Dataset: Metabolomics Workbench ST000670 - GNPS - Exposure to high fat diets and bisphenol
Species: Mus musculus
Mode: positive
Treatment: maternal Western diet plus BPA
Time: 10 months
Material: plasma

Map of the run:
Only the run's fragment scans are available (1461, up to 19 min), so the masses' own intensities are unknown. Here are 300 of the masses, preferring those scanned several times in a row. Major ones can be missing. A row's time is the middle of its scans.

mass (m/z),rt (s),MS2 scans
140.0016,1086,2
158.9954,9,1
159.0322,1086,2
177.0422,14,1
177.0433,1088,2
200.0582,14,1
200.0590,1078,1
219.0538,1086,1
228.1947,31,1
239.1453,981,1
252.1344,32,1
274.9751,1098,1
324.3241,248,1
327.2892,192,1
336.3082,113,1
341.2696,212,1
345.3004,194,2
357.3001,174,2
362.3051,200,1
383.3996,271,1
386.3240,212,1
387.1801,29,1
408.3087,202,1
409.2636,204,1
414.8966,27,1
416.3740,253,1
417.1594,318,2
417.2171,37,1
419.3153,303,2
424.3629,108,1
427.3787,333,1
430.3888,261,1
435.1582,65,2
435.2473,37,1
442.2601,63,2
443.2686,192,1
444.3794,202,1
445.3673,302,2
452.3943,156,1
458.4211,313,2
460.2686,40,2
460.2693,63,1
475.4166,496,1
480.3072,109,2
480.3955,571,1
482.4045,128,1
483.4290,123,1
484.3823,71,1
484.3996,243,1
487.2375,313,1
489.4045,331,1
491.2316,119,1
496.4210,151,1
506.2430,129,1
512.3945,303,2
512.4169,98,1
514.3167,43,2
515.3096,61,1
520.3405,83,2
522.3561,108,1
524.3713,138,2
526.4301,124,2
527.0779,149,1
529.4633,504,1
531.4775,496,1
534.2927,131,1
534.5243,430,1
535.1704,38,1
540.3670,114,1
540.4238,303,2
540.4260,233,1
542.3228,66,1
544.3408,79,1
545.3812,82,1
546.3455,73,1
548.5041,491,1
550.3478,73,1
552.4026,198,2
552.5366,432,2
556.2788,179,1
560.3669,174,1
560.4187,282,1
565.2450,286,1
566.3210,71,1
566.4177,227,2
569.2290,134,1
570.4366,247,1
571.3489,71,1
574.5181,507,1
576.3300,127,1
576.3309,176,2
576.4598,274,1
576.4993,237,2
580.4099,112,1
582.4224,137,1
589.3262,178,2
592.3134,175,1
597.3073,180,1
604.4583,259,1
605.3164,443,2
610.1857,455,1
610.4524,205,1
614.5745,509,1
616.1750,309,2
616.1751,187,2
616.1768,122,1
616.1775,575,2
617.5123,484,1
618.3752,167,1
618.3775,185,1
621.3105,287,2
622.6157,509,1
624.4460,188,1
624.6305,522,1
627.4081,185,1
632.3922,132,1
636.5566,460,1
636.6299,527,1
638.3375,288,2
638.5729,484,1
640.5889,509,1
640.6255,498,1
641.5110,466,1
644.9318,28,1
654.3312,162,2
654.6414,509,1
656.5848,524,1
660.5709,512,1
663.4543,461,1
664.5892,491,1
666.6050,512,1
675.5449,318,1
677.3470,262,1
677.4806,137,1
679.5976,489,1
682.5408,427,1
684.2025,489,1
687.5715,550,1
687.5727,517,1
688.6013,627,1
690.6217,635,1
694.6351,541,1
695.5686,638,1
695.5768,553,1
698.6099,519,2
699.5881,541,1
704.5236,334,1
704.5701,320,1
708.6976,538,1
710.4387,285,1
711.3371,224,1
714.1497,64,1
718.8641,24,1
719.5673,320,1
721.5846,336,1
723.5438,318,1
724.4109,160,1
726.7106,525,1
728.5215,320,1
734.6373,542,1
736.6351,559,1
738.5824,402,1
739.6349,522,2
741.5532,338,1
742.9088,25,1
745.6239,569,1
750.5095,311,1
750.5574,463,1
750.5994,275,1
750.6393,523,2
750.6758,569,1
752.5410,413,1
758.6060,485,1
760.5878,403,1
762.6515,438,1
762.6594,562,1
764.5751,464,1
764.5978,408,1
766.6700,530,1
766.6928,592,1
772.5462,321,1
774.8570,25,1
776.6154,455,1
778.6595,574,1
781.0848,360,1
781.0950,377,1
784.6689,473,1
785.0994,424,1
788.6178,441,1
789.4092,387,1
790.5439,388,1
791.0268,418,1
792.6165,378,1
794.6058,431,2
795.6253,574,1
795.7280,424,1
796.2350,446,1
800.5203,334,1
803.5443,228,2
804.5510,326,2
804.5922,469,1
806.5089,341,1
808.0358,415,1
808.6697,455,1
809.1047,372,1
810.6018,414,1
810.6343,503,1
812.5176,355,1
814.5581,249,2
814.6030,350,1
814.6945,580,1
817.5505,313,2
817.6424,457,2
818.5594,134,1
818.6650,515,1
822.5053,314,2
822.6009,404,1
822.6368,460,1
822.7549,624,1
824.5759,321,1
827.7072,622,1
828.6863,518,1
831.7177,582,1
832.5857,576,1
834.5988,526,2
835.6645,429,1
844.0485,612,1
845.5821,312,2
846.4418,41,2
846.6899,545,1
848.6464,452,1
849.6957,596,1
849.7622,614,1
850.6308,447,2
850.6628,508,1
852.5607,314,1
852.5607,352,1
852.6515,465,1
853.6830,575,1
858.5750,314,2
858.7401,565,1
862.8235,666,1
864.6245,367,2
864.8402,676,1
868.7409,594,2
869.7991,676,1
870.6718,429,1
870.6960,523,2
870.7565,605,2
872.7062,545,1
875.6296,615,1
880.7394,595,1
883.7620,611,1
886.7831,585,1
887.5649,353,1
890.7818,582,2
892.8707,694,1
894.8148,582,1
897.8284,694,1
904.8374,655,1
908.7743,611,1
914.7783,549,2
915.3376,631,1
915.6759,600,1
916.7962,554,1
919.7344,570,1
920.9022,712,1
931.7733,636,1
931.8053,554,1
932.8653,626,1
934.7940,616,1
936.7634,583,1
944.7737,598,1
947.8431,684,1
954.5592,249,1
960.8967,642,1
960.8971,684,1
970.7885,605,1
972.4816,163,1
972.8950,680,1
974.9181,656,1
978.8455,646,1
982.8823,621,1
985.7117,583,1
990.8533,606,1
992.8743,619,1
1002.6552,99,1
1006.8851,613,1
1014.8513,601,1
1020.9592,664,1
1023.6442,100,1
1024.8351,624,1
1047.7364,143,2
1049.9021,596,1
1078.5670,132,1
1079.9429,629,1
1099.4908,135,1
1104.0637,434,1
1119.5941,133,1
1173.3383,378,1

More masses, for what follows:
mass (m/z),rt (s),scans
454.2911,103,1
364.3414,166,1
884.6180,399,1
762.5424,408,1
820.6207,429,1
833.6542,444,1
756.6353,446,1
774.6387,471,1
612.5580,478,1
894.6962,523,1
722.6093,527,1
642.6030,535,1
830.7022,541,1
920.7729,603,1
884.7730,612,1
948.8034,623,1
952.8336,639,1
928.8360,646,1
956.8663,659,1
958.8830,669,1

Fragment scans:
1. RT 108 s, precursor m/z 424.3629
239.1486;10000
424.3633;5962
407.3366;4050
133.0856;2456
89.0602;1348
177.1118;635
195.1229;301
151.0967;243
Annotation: Likely Laureth-5, CCCCCCCCCCCCOCCOCCOCCOCCOCCO or a close isomer (C22H46O6, [M+NH4]+). Estimated probability 0.78. Likely class: Organooxygen compounds.
Fragment ions:
  239.1486 C10H23O6+ (C12H27N lost)
  407.3366 C22H47O6+ (NH3 lost)
  424.3633 precursor

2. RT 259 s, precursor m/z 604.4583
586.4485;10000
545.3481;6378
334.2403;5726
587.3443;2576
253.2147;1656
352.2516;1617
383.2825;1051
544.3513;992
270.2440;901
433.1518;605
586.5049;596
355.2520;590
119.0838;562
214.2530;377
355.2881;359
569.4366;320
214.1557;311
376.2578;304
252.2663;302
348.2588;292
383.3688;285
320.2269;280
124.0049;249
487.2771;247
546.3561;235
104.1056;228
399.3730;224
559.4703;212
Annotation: [M+H]+ of C33H65NO6S; a weak lead is CCCCCCCCC=CCCCCC(O)C(=O)NC(CS(=O)(=O)O)C(O)CCCCCCCCCCCCCC or something close to it. Estimated probability 0.56.
Fragment ions:
  270.2440 C16H32NO2+
  334.2403 C17H36NO3S+
  352.2516 C17H38NO4S+
  586.4485 C33H64NO5S+ (H2O lost)
Chance of each structure for C33H65NO6S [M+H]+:
  21% CCCCCCCCC=CCCCCC(O)C(=O)NC(CS(=O)(=O)O)C(O)CCCCCCCCCCCCCC
  5% CCCCCCC=CCCC(O)C(=O)NC(CS(=O)(=O)O)C(O)CCCCCCCCCCCCCCCCCC
  74% not listed

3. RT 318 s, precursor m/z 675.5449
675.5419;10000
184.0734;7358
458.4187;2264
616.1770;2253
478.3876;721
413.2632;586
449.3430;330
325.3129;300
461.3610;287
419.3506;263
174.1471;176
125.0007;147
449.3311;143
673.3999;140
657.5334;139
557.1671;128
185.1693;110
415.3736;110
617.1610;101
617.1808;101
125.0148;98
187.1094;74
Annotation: SM 32:1;O2, C37H75N2O6P, [M+H]+; sphingomyelin by its class-specific fragments.
Fragment ions:
  184.0734 C5H15NO4P+
  675.5419 precursor

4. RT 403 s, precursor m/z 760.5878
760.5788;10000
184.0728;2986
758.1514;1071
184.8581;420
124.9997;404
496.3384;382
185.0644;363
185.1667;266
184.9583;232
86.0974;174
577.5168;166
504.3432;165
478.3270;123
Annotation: Lipid: PC 34:1 (C42H82NO8P, [M+H]+).
Fragment ions:
  86.0974 C5H12N+
  124.9997 C2H6O4P+
  184.0728 C5H15NO4P+
  478.3270 C24H49NO6P+
  496.3384 C24H51NO7P+
  504.3432 C26H51NO6P+
  577.5168 C37H69O4+ (C5H14NO4P lost)
  760.5788 precursor

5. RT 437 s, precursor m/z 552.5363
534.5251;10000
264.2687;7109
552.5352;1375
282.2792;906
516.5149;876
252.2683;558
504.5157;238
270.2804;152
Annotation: [M+H]+ of Cer 18:1;O2/17:0, C35H69NO3 (rule-based lipid annotation).
Fragment ions:
  252.2683 C17H34N+
  264.2687 C18H34N+
  282.2792 C18H36NO+
  516.5149 C35H66NO+ (2 H2O lost)
  534.5251 C35H68NO2+ (H2O lost)
  552.5352 precursor

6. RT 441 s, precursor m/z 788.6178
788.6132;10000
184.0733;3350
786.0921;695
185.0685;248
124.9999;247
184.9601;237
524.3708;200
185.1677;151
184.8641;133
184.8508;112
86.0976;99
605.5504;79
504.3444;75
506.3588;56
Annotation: phosphatidylcholine; PC 36:1; C44H86NO8P; [M+H]+.
Fragment ions:
  124.9999 C2H6O4P+
  184.0733 C5H15NO4P+
  524.3708 C26H55NO7P+
  788.6132 precursor

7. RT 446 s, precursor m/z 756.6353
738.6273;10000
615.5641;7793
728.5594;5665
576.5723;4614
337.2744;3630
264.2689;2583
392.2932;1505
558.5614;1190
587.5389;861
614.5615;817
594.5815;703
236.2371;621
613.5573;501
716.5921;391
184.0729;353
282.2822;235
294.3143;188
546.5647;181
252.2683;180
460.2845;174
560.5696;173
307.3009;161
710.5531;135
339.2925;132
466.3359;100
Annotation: [M+H]+ of HexCer 38:1;O2, C44H85NO8. Estimated probability 0.94.
Fragment ions:
  236.2371 C16H30N+
  264.2689 C18H34N+
  337.2744 C21H37O3+
  392.2932 C27H38NO+
  558.5614 C38H72NO+ (C6H14O7 lost)
  576.5723 C38H74NO2+ (C6H12O6 lost)
  594.5815 C38H76NO3+ (C6H10O5 lost)
  613.5573 C41H73O3+
  738.6273 C44H84NO7+ (H2O lost)

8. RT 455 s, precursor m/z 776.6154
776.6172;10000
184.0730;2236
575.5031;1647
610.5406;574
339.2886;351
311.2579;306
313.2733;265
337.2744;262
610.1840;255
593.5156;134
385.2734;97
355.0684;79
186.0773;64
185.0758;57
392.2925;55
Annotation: [M+H]+ of PC 35:0, C43H86NO8P (rule-based lipid annotation).
Fragment ions:
  184.0730 C5H15NO4P+
  311.2579 C19H35O3+
  313.2733 C19H37O3+
  337.2744 C21H37O3+
  339.2886 C21H39O3+
  593.5156 C37H69O5+
  610.5406 C37H72NO5+ (C6H15O3P lost)
  776.6172 precursor

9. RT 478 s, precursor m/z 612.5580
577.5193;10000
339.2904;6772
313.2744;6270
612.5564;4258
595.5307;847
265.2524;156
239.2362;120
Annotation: Level 3: DG 16:0_18:1 | C37H70O5 | [M+NH4]+.
Fragment ions:
  313.2744 C19H37O3+
  339.2904 C21H39O3+
  577.5193 C37H69O4+ (H2O + NH3 lost)
  595.5307 C37H71O5+ (NH3 lost)
  612.5564 precursor

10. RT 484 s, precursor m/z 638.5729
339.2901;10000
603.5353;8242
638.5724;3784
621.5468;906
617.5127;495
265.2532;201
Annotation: The fragments point to diacylglycerol: DG 18:1_18:1, C39H72O5, [M+NH4]+.
Fragment ions:
  339.2901 C21H39O3+
  603.5353 C39H71O4+ (H2O + NH3 lost)
  621.5468 C39H73O5+ (NH3 lost)
  638.5724 precursor

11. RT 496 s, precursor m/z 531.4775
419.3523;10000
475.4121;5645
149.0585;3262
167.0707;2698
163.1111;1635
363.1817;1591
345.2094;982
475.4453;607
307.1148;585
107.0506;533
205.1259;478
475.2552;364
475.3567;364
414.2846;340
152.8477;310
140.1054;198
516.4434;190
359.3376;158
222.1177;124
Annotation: Likely Irganox 1076, CCCCCCCCCCCCCCCCCCOC(=O)CCc1cc(C(C)(C)C)c(O)c(C(C)(C)C)c1 or a close isomer (C35H62O3, [M+H]+). A better scan would help confirm this. Estimated probability 0.77.
Fragment ions:
  163.1111 C11H15O+
  167.0707 C9H11O3+
  419.3523 C27H47O3+ (C8H16 lost)
  475.4121 C31H55O3+ (C4H8 lost)
Chance of each structure for C35H62O3 [M+H]+:
  34% Irganox 1076, CCCCCCCCCCCCCCCCCCOC(=O)CCc1cc(C(C)(C)C)c(O)c(C(C)(C)C)c1
  4% octadecyl 3-(2,3-ditert-butyl-4-hydroxyphenyl)propanoate, CCCCCCCCCCCCCCCCCCOC(=O)CCc1ccc(O)c(C(C)(C)C)c1C(C)(C)C
  4% octadecyl 3-(2,6-ditert-butyl-4-hydroxyphenyl)propanoate, CCCCCCCCCCCCCCCCCCOC(=O)CCc1c(C(C)(C)C)cc(O)cc1C(C)(C)C
  58% not listed

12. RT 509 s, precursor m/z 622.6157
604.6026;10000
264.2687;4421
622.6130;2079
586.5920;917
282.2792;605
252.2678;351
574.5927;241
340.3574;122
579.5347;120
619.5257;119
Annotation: Lipid: Cer 18:1;O2/22:0 (C40H79NO3, [M+H]+).
Fragment ions:
  264.2687 C18H34N+
  282.2792 C18H36NO+
  586.5920 C40H76NO+ (2 H2O lost)
  604.6026 C40H78NO2+ (H2O lost)
  622.6130 precursor

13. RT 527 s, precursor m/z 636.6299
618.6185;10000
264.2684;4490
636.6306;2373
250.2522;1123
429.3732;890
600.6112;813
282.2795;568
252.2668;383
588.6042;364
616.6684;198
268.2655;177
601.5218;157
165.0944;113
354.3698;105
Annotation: The fragments point to ceramide: Cer 18:1;O2/23:0, C41H81NO3, [M+H]+.
Fragment ions:
  250.2522 C17H32N+
  264.2684 C18H34N+
  282.2795 C18H36NO+
  600.6112 C41H78NO+ (2 H2O lost)
  618.6185 C41H80NO2+ (H2O lost)
  636.6306 precursor

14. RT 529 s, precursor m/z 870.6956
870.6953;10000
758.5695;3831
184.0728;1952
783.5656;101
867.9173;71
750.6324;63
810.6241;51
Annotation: Level 3: PC 42:2 | C50H96NO8P | [M+H]+.
Fragment ions:
  184.0728 C5H15NO4P+
  758.5695 C42H81NO8P+ (C8H16 lost)
  870.6953 precursor

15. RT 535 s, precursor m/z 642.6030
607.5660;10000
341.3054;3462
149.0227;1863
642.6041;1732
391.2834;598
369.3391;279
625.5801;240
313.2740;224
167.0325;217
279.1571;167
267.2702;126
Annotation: [M+NH4]+ of DG 18:0_18:0, C39H76O5 (rule-based lipid annotation).
Fragment ions:
  341.3054 C21H41O3+
  607.5660 C39H75O4+ (H2O + NH3 lost)
  642.6041 precursor

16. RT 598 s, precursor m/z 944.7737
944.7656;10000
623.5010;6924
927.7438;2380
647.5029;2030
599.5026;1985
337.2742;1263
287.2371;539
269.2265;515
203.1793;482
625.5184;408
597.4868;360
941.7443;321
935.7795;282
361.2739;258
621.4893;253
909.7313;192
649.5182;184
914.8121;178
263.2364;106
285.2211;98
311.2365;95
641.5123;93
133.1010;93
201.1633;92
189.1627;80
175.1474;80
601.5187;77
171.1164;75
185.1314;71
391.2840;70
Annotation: Lipid: TG 58:10 (C61H98O6, [M+NH4]+).
Fragment ions:
  203.1793 C15H23+
  269.2265 C20H29+
  287.2371 C20H31O+
  337.2742 C21H37O3+
  597.4868 C39H65O4+
  599.5026 C39H67O4+
  623.5010 C41H67O4+
  625.5184 C41H69O4+
  647.5029 C43H67O4+
  927.7438 C61H99O6+ (NH3 lost)
  944.7656 precursor

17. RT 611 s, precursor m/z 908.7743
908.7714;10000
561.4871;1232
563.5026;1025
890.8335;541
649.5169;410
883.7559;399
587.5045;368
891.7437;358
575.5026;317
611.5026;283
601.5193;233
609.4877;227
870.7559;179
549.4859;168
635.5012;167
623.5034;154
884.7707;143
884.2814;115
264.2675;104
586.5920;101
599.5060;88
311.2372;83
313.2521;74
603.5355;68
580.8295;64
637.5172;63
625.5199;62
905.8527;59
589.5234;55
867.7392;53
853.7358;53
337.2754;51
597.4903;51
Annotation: Lipid: TG 55:7 (C58H98O6, [M+NH4]+).
Fragment ions:
  264.2675 C18H34N+
  311.2372 C22H31O+
  313.2521 C22H33O+
  337.2754 C21H37O3+
  549.4859 C35H65O4+
  561.4871 C36H65O4+
  563.5026 C36H67O4+
  575.5026 C37H67O4+
  586.5920 C40H76NO+
  587.5045 C38H67O4+
  597.4903 C39H65O4+
  599.5060 C39H67O4+
  601.5193 C39H69O4+
  603.5355 C39H71O4+
  609.4877 C40H65O4+
  611.5026 C40H67O4+
  623.5034 C41H67O4+
  625.5199 C41H69O4+
  635.5012 C42H67O4+
  637.5172 C42H69O4+
  649.5169 C43H69O4+
  867.7392 C56H99O6+ (C2H3N lost)
  870.7559 C55H100NO6+ (C3H2 lost)
  891.7437 C58H99O6+ (NH3 lost)
  908.7714 precursor

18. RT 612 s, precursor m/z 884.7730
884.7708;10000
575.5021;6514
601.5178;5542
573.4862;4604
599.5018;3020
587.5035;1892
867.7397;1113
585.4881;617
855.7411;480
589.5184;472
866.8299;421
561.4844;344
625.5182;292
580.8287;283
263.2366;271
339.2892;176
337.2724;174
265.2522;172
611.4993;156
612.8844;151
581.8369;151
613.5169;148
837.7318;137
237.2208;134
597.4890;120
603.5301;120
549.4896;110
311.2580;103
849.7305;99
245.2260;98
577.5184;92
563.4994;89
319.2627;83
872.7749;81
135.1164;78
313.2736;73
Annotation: triacylglycerol; TG 53:5; C56H98O6; [M+NH4]+. Only the total of carbons and double bonds is known.
Fragment ions:
  263.2366 C18H31O+
  573.4862 C37H65O4+
  575.5021 C37H67O4+
  585.4881 C38H65O4+
  587.5035 C38H67O4+
  589.5184 C38H69O4+
  599.5018 C39H67O4+
  601.5178 C39H69O4+
  625.5182 C41H69O4+
  855.7411 C55H99O6+ (CH3N lost)
  867.7397 C56H99O6+ (NH3 lost)
  884.7708 precursor

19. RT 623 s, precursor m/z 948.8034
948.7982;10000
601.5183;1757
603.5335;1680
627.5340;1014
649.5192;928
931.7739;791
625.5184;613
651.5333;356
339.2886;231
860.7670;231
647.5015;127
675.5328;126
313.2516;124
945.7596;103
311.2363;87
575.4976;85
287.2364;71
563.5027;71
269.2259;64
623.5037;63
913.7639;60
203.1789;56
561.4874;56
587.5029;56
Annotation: [M+NH4]+ of TG 58:8, C61H102O6 (rule-based lipid annotation). Only the total of carbons and double bonds is known.
Fragment ions:
  287.2364 C20H31O+
  311.2363 C22H31O+
  313.2516 C22H33O+
  339.2886 C21H39O3+
  563.5027 C36H67O4+
  601.5183 C39H69O4+
  603.5335 C39H71O4+
  625.5184 C41H69O4+
  627.5340 C41H71O4+
  647.5015 C43H67O4+
  649.5192 C43H69O4+
  651.5333 C43H71O4+
  675.5328 C45H71O4+
  931.7739 C61H103O6+ (NH3 lost)
  948.7982 precursor

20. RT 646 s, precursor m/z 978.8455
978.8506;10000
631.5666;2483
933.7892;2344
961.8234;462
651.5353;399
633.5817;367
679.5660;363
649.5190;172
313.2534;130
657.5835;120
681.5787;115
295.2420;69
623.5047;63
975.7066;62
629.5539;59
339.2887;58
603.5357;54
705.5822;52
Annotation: Lipid: TG 60:7 (C63H108O6, [M+NH4]+).
Fragment ions:
  313.2534 C22H33O+
  631.5666 C41H75O4+
  633.5817 C41H77O4+
  649.5190 C43H69O4+
  651.5353 C43H71O4+
  657.5835 C43H77O4+
  679.5660 C45H75O4+
  681.5787 C45H77O4+
  933.7892 C61H105O6+ (C2H7N lost)
  961.8234 C63H109O6+ (NH3 lost)
  978.8506 precursor

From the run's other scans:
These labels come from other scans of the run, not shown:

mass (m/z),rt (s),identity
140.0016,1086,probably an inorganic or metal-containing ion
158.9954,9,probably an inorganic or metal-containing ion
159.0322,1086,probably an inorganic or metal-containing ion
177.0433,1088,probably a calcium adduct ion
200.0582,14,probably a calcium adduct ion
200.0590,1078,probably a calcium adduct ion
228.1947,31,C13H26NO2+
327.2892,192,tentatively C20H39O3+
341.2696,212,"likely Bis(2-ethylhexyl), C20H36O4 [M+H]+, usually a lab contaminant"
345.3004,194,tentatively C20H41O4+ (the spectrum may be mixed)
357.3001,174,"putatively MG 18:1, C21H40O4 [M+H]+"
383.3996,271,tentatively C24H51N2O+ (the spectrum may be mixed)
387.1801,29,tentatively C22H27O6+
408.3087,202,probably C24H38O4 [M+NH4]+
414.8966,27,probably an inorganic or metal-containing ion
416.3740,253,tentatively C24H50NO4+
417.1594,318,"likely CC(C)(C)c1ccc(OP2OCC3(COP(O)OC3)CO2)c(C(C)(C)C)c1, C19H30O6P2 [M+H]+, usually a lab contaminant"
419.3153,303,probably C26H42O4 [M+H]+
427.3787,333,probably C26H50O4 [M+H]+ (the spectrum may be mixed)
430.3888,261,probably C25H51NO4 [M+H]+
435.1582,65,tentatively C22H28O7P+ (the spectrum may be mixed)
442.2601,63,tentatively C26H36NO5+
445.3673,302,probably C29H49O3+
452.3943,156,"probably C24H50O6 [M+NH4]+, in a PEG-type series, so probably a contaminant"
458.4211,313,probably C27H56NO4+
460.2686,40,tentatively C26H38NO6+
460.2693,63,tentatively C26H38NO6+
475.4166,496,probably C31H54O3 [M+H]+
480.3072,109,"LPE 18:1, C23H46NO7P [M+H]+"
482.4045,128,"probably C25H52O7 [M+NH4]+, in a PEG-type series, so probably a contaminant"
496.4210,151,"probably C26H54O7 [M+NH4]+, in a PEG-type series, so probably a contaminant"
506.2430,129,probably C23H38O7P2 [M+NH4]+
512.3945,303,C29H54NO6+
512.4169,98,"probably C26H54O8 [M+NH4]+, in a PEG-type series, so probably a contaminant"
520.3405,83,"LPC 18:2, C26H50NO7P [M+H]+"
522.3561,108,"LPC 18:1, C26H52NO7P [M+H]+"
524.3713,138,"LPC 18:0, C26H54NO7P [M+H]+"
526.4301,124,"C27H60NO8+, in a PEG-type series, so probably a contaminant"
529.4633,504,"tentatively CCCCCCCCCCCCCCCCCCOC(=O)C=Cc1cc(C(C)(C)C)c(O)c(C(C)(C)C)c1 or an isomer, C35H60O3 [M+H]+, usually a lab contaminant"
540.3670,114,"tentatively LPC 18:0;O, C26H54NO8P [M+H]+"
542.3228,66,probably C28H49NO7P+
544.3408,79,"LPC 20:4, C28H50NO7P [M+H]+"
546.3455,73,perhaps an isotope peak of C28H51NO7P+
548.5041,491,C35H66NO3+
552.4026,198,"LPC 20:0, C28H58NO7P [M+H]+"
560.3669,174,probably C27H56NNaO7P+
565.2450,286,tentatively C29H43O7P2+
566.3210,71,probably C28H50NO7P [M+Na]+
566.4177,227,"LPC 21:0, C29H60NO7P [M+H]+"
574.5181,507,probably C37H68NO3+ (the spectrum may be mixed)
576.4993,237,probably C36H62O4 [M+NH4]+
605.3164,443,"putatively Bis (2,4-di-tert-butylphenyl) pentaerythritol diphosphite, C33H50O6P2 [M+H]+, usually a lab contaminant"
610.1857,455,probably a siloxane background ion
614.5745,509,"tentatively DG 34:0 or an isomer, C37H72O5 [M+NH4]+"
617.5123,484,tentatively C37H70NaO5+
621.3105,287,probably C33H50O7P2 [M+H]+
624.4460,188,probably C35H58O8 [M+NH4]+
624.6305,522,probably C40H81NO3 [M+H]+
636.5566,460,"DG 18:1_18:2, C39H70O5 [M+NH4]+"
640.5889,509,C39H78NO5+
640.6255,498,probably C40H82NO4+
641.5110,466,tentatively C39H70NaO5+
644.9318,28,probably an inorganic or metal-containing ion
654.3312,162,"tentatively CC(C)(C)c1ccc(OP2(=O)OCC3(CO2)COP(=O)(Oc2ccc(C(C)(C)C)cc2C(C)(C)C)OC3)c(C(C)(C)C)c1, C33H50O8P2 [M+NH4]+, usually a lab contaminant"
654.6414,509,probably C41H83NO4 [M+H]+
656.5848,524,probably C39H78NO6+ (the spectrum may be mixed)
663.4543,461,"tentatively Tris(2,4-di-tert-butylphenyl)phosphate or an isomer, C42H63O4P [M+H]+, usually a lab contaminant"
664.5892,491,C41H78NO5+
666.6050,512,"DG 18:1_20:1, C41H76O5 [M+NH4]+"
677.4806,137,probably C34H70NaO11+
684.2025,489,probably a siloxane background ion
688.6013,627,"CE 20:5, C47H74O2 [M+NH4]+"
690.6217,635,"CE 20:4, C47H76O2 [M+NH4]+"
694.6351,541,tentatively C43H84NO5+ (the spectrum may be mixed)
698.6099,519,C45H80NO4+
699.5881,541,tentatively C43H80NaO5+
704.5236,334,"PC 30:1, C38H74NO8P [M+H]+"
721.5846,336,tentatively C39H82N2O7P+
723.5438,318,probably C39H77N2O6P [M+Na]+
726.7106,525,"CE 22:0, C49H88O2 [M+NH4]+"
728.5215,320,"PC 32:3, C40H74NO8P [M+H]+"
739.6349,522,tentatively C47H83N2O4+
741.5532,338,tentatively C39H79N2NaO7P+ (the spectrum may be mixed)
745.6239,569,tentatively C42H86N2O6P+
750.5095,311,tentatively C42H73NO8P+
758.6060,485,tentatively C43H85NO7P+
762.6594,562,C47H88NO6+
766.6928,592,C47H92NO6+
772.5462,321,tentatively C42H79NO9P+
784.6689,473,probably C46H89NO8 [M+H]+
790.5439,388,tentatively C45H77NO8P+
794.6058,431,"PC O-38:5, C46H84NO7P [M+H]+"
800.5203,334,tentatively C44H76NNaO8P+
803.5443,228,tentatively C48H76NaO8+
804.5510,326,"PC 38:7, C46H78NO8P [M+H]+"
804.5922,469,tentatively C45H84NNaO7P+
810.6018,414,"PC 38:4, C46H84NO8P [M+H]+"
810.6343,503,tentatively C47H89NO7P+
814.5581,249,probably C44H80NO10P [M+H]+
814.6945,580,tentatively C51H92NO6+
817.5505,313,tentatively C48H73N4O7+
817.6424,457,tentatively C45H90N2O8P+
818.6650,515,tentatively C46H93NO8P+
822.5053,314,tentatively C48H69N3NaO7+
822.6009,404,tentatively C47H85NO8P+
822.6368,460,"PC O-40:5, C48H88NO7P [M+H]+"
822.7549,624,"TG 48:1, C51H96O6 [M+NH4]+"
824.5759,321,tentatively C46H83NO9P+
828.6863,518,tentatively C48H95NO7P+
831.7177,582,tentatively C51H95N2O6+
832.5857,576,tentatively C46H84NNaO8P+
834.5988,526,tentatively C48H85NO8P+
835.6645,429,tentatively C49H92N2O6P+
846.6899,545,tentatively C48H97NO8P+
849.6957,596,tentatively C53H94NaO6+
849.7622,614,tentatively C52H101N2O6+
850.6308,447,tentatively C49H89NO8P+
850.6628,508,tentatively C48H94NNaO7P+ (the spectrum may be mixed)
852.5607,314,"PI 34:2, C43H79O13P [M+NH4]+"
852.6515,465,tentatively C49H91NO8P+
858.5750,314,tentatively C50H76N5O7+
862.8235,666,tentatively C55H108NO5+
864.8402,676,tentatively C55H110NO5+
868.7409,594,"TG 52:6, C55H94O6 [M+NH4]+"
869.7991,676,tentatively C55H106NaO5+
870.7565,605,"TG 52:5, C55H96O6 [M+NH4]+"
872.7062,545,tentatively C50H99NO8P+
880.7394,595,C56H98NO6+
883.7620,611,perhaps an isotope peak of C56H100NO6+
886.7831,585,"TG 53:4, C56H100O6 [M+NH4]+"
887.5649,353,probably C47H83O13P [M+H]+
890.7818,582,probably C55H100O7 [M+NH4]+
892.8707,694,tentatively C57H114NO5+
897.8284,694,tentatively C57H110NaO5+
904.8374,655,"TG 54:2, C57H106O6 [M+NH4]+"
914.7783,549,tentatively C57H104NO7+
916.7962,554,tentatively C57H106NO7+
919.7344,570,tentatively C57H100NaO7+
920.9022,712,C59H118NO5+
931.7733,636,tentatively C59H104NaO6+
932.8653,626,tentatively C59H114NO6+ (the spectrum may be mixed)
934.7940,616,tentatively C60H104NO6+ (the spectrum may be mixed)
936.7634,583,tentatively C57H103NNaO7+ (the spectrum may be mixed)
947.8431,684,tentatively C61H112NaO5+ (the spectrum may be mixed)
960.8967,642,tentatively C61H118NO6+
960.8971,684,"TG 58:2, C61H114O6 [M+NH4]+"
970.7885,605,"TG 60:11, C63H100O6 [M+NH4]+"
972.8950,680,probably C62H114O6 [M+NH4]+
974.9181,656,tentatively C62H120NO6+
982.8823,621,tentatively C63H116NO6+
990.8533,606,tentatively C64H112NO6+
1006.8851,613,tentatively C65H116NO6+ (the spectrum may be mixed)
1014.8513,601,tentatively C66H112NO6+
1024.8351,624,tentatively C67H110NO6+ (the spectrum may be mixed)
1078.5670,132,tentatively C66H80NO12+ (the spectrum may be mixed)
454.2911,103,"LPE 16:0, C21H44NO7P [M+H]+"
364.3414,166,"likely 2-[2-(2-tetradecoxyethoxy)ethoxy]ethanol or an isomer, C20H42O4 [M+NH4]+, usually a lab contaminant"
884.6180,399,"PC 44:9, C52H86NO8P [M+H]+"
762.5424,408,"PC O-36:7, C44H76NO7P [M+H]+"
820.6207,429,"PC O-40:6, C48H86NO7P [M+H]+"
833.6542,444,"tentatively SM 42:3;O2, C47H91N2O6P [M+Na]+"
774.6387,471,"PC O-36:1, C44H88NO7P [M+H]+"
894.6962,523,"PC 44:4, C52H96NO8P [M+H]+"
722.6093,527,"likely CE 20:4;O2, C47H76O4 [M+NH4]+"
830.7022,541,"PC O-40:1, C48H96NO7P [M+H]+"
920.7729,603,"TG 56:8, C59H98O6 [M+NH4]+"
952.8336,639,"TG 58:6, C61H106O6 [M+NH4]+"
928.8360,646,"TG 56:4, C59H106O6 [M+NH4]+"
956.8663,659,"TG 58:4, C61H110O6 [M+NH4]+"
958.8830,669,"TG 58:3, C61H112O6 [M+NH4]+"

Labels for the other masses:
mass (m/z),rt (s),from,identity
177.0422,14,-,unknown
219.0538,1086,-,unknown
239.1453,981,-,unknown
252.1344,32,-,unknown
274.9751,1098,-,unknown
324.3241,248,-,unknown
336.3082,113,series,"probably an ethoxylated polymer, in a series with steps of C2H4O"
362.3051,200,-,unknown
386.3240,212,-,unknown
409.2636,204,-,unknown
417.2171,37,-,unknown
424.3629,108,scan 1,"likely Laureth-5 or an isomer, C22H46O6 [M+NH4]+, usually a lab contaminant"
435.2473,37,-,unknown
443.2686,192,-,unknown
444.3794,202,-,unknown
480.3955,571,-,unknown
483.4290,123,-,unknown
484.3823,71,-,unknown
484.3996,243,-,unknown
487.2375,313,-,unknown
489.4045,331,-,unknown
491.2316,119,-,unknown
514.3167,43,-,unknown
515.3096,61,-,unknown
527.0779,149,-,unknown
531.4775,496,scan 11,"likely Irganox 1076 or an isomer, C35H62O3 [M+H]+, usually a lab contaminant"
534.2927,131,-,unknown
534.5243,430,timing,probably [M+H-H2O]+ of the molecule that gives 552.5366 (Cer 18:1;O2/17:0)
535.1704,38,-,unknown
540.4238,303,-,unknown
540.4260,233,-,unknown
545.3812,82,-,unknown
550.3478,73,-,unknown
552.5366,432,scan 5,"Cer 18:1;O2/17:0, C35H69NO3 [M+H]+"
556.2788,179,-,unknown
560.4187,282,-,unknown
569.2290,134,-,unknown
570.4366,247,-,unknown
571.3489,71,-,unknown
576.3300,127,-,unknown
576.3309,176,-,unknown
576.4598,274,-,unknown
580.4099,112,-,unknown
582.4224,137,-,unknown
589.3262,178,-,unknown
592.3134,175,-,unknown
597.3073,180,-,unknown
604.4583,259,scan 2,"tentatively CCCCCCCCC=CCCCCC(O)C(=O)NC(CS(=O)(=O)O)C(O)CCCCCCCCCCCCCC or an isomer, C33H65NO6S [M+H]+"
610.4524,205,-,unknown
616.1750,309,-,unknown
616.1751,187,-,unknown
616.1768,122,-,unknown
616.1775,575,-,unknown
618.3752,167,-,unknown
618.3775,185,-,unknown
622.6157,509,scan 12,"Cer 18:1;O2/22:0, C40H79NO3 [M+H]+"
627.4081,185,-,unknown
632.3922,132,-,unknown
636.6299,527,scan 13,"Cer 18:1;O2/23:0, C41H81NO3 [M+H]+"
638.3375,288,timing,probably [M+NH4]+ of the molecule that gives 621.3105 (C33H50O7P2)
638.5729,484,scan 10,"DG 18:1_18:1, C39H72O5 [M+NH4]+"
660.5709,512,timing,probably [M+K]+ of the molecule that gives 622.6157 (Cer 18:1;O2/22:0)
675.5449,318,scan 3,"SM 32:1;O2, C37H75N2O6P [M+H]+"
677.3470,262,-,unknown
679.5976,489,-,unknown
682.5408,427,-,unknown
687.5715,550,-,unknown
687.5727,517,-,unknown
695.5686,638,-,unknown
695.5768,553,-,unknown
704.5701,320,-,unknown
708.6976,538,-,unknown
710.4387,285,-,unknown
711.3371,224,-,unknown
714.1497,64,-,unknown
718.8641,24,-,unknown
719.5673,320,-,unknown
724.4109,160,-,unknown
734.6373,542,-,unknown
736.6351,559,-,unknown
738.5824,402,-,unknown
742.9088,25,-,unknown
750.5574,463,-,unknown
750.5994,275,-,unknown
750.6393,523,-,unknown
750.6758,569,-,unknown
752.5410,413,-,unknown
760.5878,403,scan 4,"PC 34:1, C42H82NO8P [M+H]+"
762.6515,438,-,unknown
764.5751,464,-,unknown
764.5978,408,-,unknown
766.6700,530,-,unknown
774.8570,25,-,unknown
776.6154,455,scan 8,"PC 35:0, C43H86NO8P [M+H]+"
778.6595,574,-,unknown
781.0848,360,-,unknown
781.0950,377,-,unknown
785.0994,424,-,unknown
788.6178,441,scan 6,"PC 36:1, C44H86NO8P [M+H]+"
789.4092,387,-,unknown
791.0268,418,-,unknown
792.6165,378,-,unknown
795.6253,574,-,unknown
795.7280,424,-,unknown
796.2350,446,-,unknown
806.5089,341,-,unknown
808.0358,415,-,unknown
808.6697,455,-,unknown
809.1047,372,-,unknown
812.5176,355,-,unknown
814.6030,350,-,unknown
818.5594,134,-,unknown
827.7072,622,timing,probably [M+Na]+ of the molecule that gives 822.7549 (TG 48:1)
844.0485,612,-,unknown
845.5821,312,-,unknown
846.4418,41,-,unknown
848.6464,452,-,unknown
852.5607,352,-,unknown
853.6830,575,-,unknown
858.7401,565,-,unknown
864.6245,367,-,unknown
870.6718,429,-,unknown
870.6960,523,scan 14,"PC 42:2, C50H96NO8P [M+H]+"
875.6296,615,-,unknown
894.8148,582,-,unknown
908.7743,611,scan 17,"TG 55:7, C58H98O6 [M+NH4]+"
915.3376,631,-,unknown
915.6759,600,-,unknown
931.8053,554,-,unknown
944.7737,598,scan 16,"TG 58:10, C61H98O6 [M+NH4]+"
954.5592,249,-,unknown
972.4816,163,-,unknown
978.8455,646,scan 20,"TG 60:7, C63H108O6 [M+NH4]+"
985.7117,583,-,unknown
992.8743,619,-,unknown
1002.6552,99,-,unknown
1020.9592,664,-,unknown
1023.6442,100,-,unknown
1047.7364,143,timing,probably [2M+H]+ of the molecule that gives 524.3713 (LPC 18:0)
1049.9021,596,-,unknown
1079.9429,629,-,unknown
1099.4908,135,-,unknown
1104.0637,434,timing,probably [2M+H]+ of the molecule that gives 552.5366 (Cer 18:1;O2/17:0)
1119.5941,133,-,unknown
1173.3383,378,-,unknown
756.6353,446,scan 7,"HexCer 38:1;O2, C44H85NO8 [M+H]+"
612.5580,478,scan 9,"DG 16:0_18:1, C37H70O5 [M+NH4]+"
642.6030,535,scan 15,"DG 18:0_18:0, C39H76O5 [M+NH4]+"
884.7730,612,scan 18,"TG 53:5, C56H98O6 [M+NH4]+"
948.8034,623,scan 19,"TG 58:8, C61H102O6 [M+NH4]+"

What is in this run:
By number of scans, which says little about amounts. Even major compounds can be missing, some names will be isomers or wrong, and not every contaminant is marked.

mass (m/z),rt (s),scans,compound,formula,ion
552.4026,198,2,LPC 20:0,C28H58NO7P,[M+H]+
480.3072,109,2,LPE 18:1,C23H46NO7P,[M+H]+
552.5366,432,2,Cer 18:1;O2/17:0,C35H69NO3,[M+H]+
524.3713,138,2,LPC 18:0,C26H54NO7P,[M+H]+
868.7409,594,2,TG 52:6,C55H94O6,[M+NH4]+
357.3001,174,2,putatively MG 18:1,C21H40O4,[M+H]+
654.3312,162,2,"tentatively CC(C)(C)c1ccc(OP2(=O)OCC3(CO2)COP(=O)(Oc2ccc(C(C)(C)C)cc2C(C)(C)C)OC3)c(C(C)(C)C)c1, usually a lab contaminant",C33H50O8P2,[M+NH4]+
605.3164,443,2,"putatively Bis (2,4-di-tert-butylphenyl) pentaerythritol diphosphite, usually a lab contaminant",C33H50O6P2,[M+H]+
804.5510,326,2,PC 38:7,C46H78NO8P,[M+H]+
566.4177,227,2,LPC 21:0,C29H60NO7P,[M+H]+
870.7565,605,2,TG 52:5,C55H96O6,[M+NH4]+
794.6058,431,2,PC O-38:5,C46H84NO7P,[M+H]+
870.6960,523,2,PC 42:2,C50H96NO8P,[M+H]+
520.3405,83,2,LPC 18:2,C26H50NO7P,[M+H]+
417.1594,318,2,"likely CC(C)(C)c1ccc(OP2OCC3(COP(O)OC3)CO2)c(C(C)(C)C)c1, usually a lab contaminant",C19H30O6P2,[M+H]+
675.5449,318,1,SM 32:1;O2,C37H75N2O6P,[M+H]+
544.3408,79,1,LPC 20:4,C28H50NO7P,[M+H]+
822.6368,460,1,PC O-40:5,C48H88NO7P,[M+H]+
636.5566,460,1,DG 18:1_18:2,C39H70O5,[M+NH4]+
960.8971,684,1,TG 58:2,C61H114O6,[M+NH4]+
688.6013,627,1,CE 20:5,C47H74O2,[M+NH4]+
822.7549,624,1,TG 48:1,C51H96O6,[M+NH4]+
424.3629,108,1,"likely Laureth-5 or an isomer, usually a lab contaminant",C22H46O6,[M+NH4]+
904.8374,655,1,TG 54:2,C57H106O6,[M+NH4]+
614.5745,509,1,tentatively DG 34:0 or an isomer,C37H72O5,[M+NH4]+
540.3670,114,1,tentatively LPC 18:0;O,C26H54NO8P,[M+H]+
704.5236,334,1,PC 30:1,C38H74NO8P,[M+H]+
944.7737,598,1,TG 58:10,C61H98O6,[M+NH4]+
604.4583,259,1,tentatively CCCCCCCCC=CCCCCC(O)C(=O)NC(CS(=O)(=O)O)C(O)CCCCCCCCCCCCCC or an isomer,C33H65NO6S,[M+H]+
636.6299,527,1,Cer 18:1;O2/23:0,C41H81NO3,[M+H]+
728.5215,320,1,PC 32:3,C40H74NO8P,[M+H]+
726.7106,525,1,CE 22:0,C49H88O2,[M+NH4]+
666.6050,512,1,DG 18:1_20:1,C41H76O5,[M+NH4]+
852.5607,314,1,PI 34:2,C43H79O13P,[M+NH4]+
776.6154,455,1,PC 35:0,C43H86NO8P,[M+H]+
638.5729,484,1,DG 18:1_18:1,C39H72O5,[M+NH4]+
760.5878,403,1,PC 34:1,C42H82NO8P,[M+H]+
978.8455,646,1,TG 60:7,C63H108O6,[M+NH4]+
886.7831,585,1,TG 53:4,C56H100O6,[M+NH4]+
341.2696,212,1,"likely Bis(2-ethylhexyl), usually a lab contaminant",C20H36O4,[M+H]+
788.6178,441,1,PC 36:1,C44H86NO8P,[M+H]+
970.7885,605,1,TG 60:11,C63H100O6,[M+NH4]+
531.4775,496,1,"likely Irganox 1076 or an isomer, usually a lab contaminant",C35H62O3,[M+H]+
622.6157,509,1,Cer 18:1;O2/22:0,C40H79NO3,[M+H]+
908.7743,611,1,TG 55:7,C58H98O6,[M+NH4]+
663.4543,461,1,"tentatively Tris(2,4-di-tert-butylphenyl)phosphate or an isomer, usually a lab contaminant",C42H63O4P,[M+H]+
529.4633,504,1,"tentatively CCCCCCCCCCCCCCCCCCOC(=O)C=Cc1cc(C(C)(C)C)c(O)c(C(C)(C)C)c1 or an isomer, usually a lab contaminant",C35H60O3,[M+H]+
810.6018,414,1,PC 38:4,C46H84NO8P,[M+H]+
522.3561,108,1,LPC 18:1,C26H52NO7P,[M+H]+
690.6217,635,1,CE 20:4,C47H76O2,[M+NH4]+
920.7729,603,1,TG 56:8,C59H98O6,[M+NH4]+
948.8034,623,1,TG 58:8,C61H102O6,[M+NH4]+
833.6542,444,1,tentatively SM 42:3;O2,C47H91N2O6P,[M+Na]+
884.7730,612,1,TG 53:5,C56H98O6,[M+NH4]+
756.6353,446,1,HexCer 38:1;O2,C44H85NO8,[M+H]+
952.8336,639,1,TG 58:6,C61H106O6,[M+NH4]+
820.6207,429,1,PC O-40:6,C48H86NO7P,[M+H]+
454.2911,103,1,LPE 16:0,C21H44NO7P,[M+H]+
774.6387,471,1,PC O-36:1,C44H88NO7P,[M+H]+
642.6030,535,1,DG 18:0_18:0,C39H76O5,[M+NH4]+
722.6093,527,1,likely CE 20:4;O2,C47H76O4,[M+NH4]+
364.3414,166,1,"likely 2-[2-(2-tetradecoxyethoxy)ethoxy]ethanol or an isomer, usually a lab contaminant",C20H42O4,[M+NH4]+
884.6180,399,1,PC 44:9,C52H86NO8P,[M+H]+
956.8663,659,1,TG 58:4,C61H110O6,[M+NH4]+
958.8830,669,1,TG 58:3,C61H112O6,[M+NH4]+
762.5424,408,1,PC O-36:7,C44H76NO7P,[M+H]+
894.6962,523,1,PC 44:4,C52H96NO8P,[M+H]+
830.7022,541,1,PC O-40:1,C48H96NO7P,[M+H]+
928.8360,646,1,TG 56:4,C59H106O6,[M+NH4]+
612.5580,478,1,DG 16:0_18:1,C37H70O5,[M+NH4]+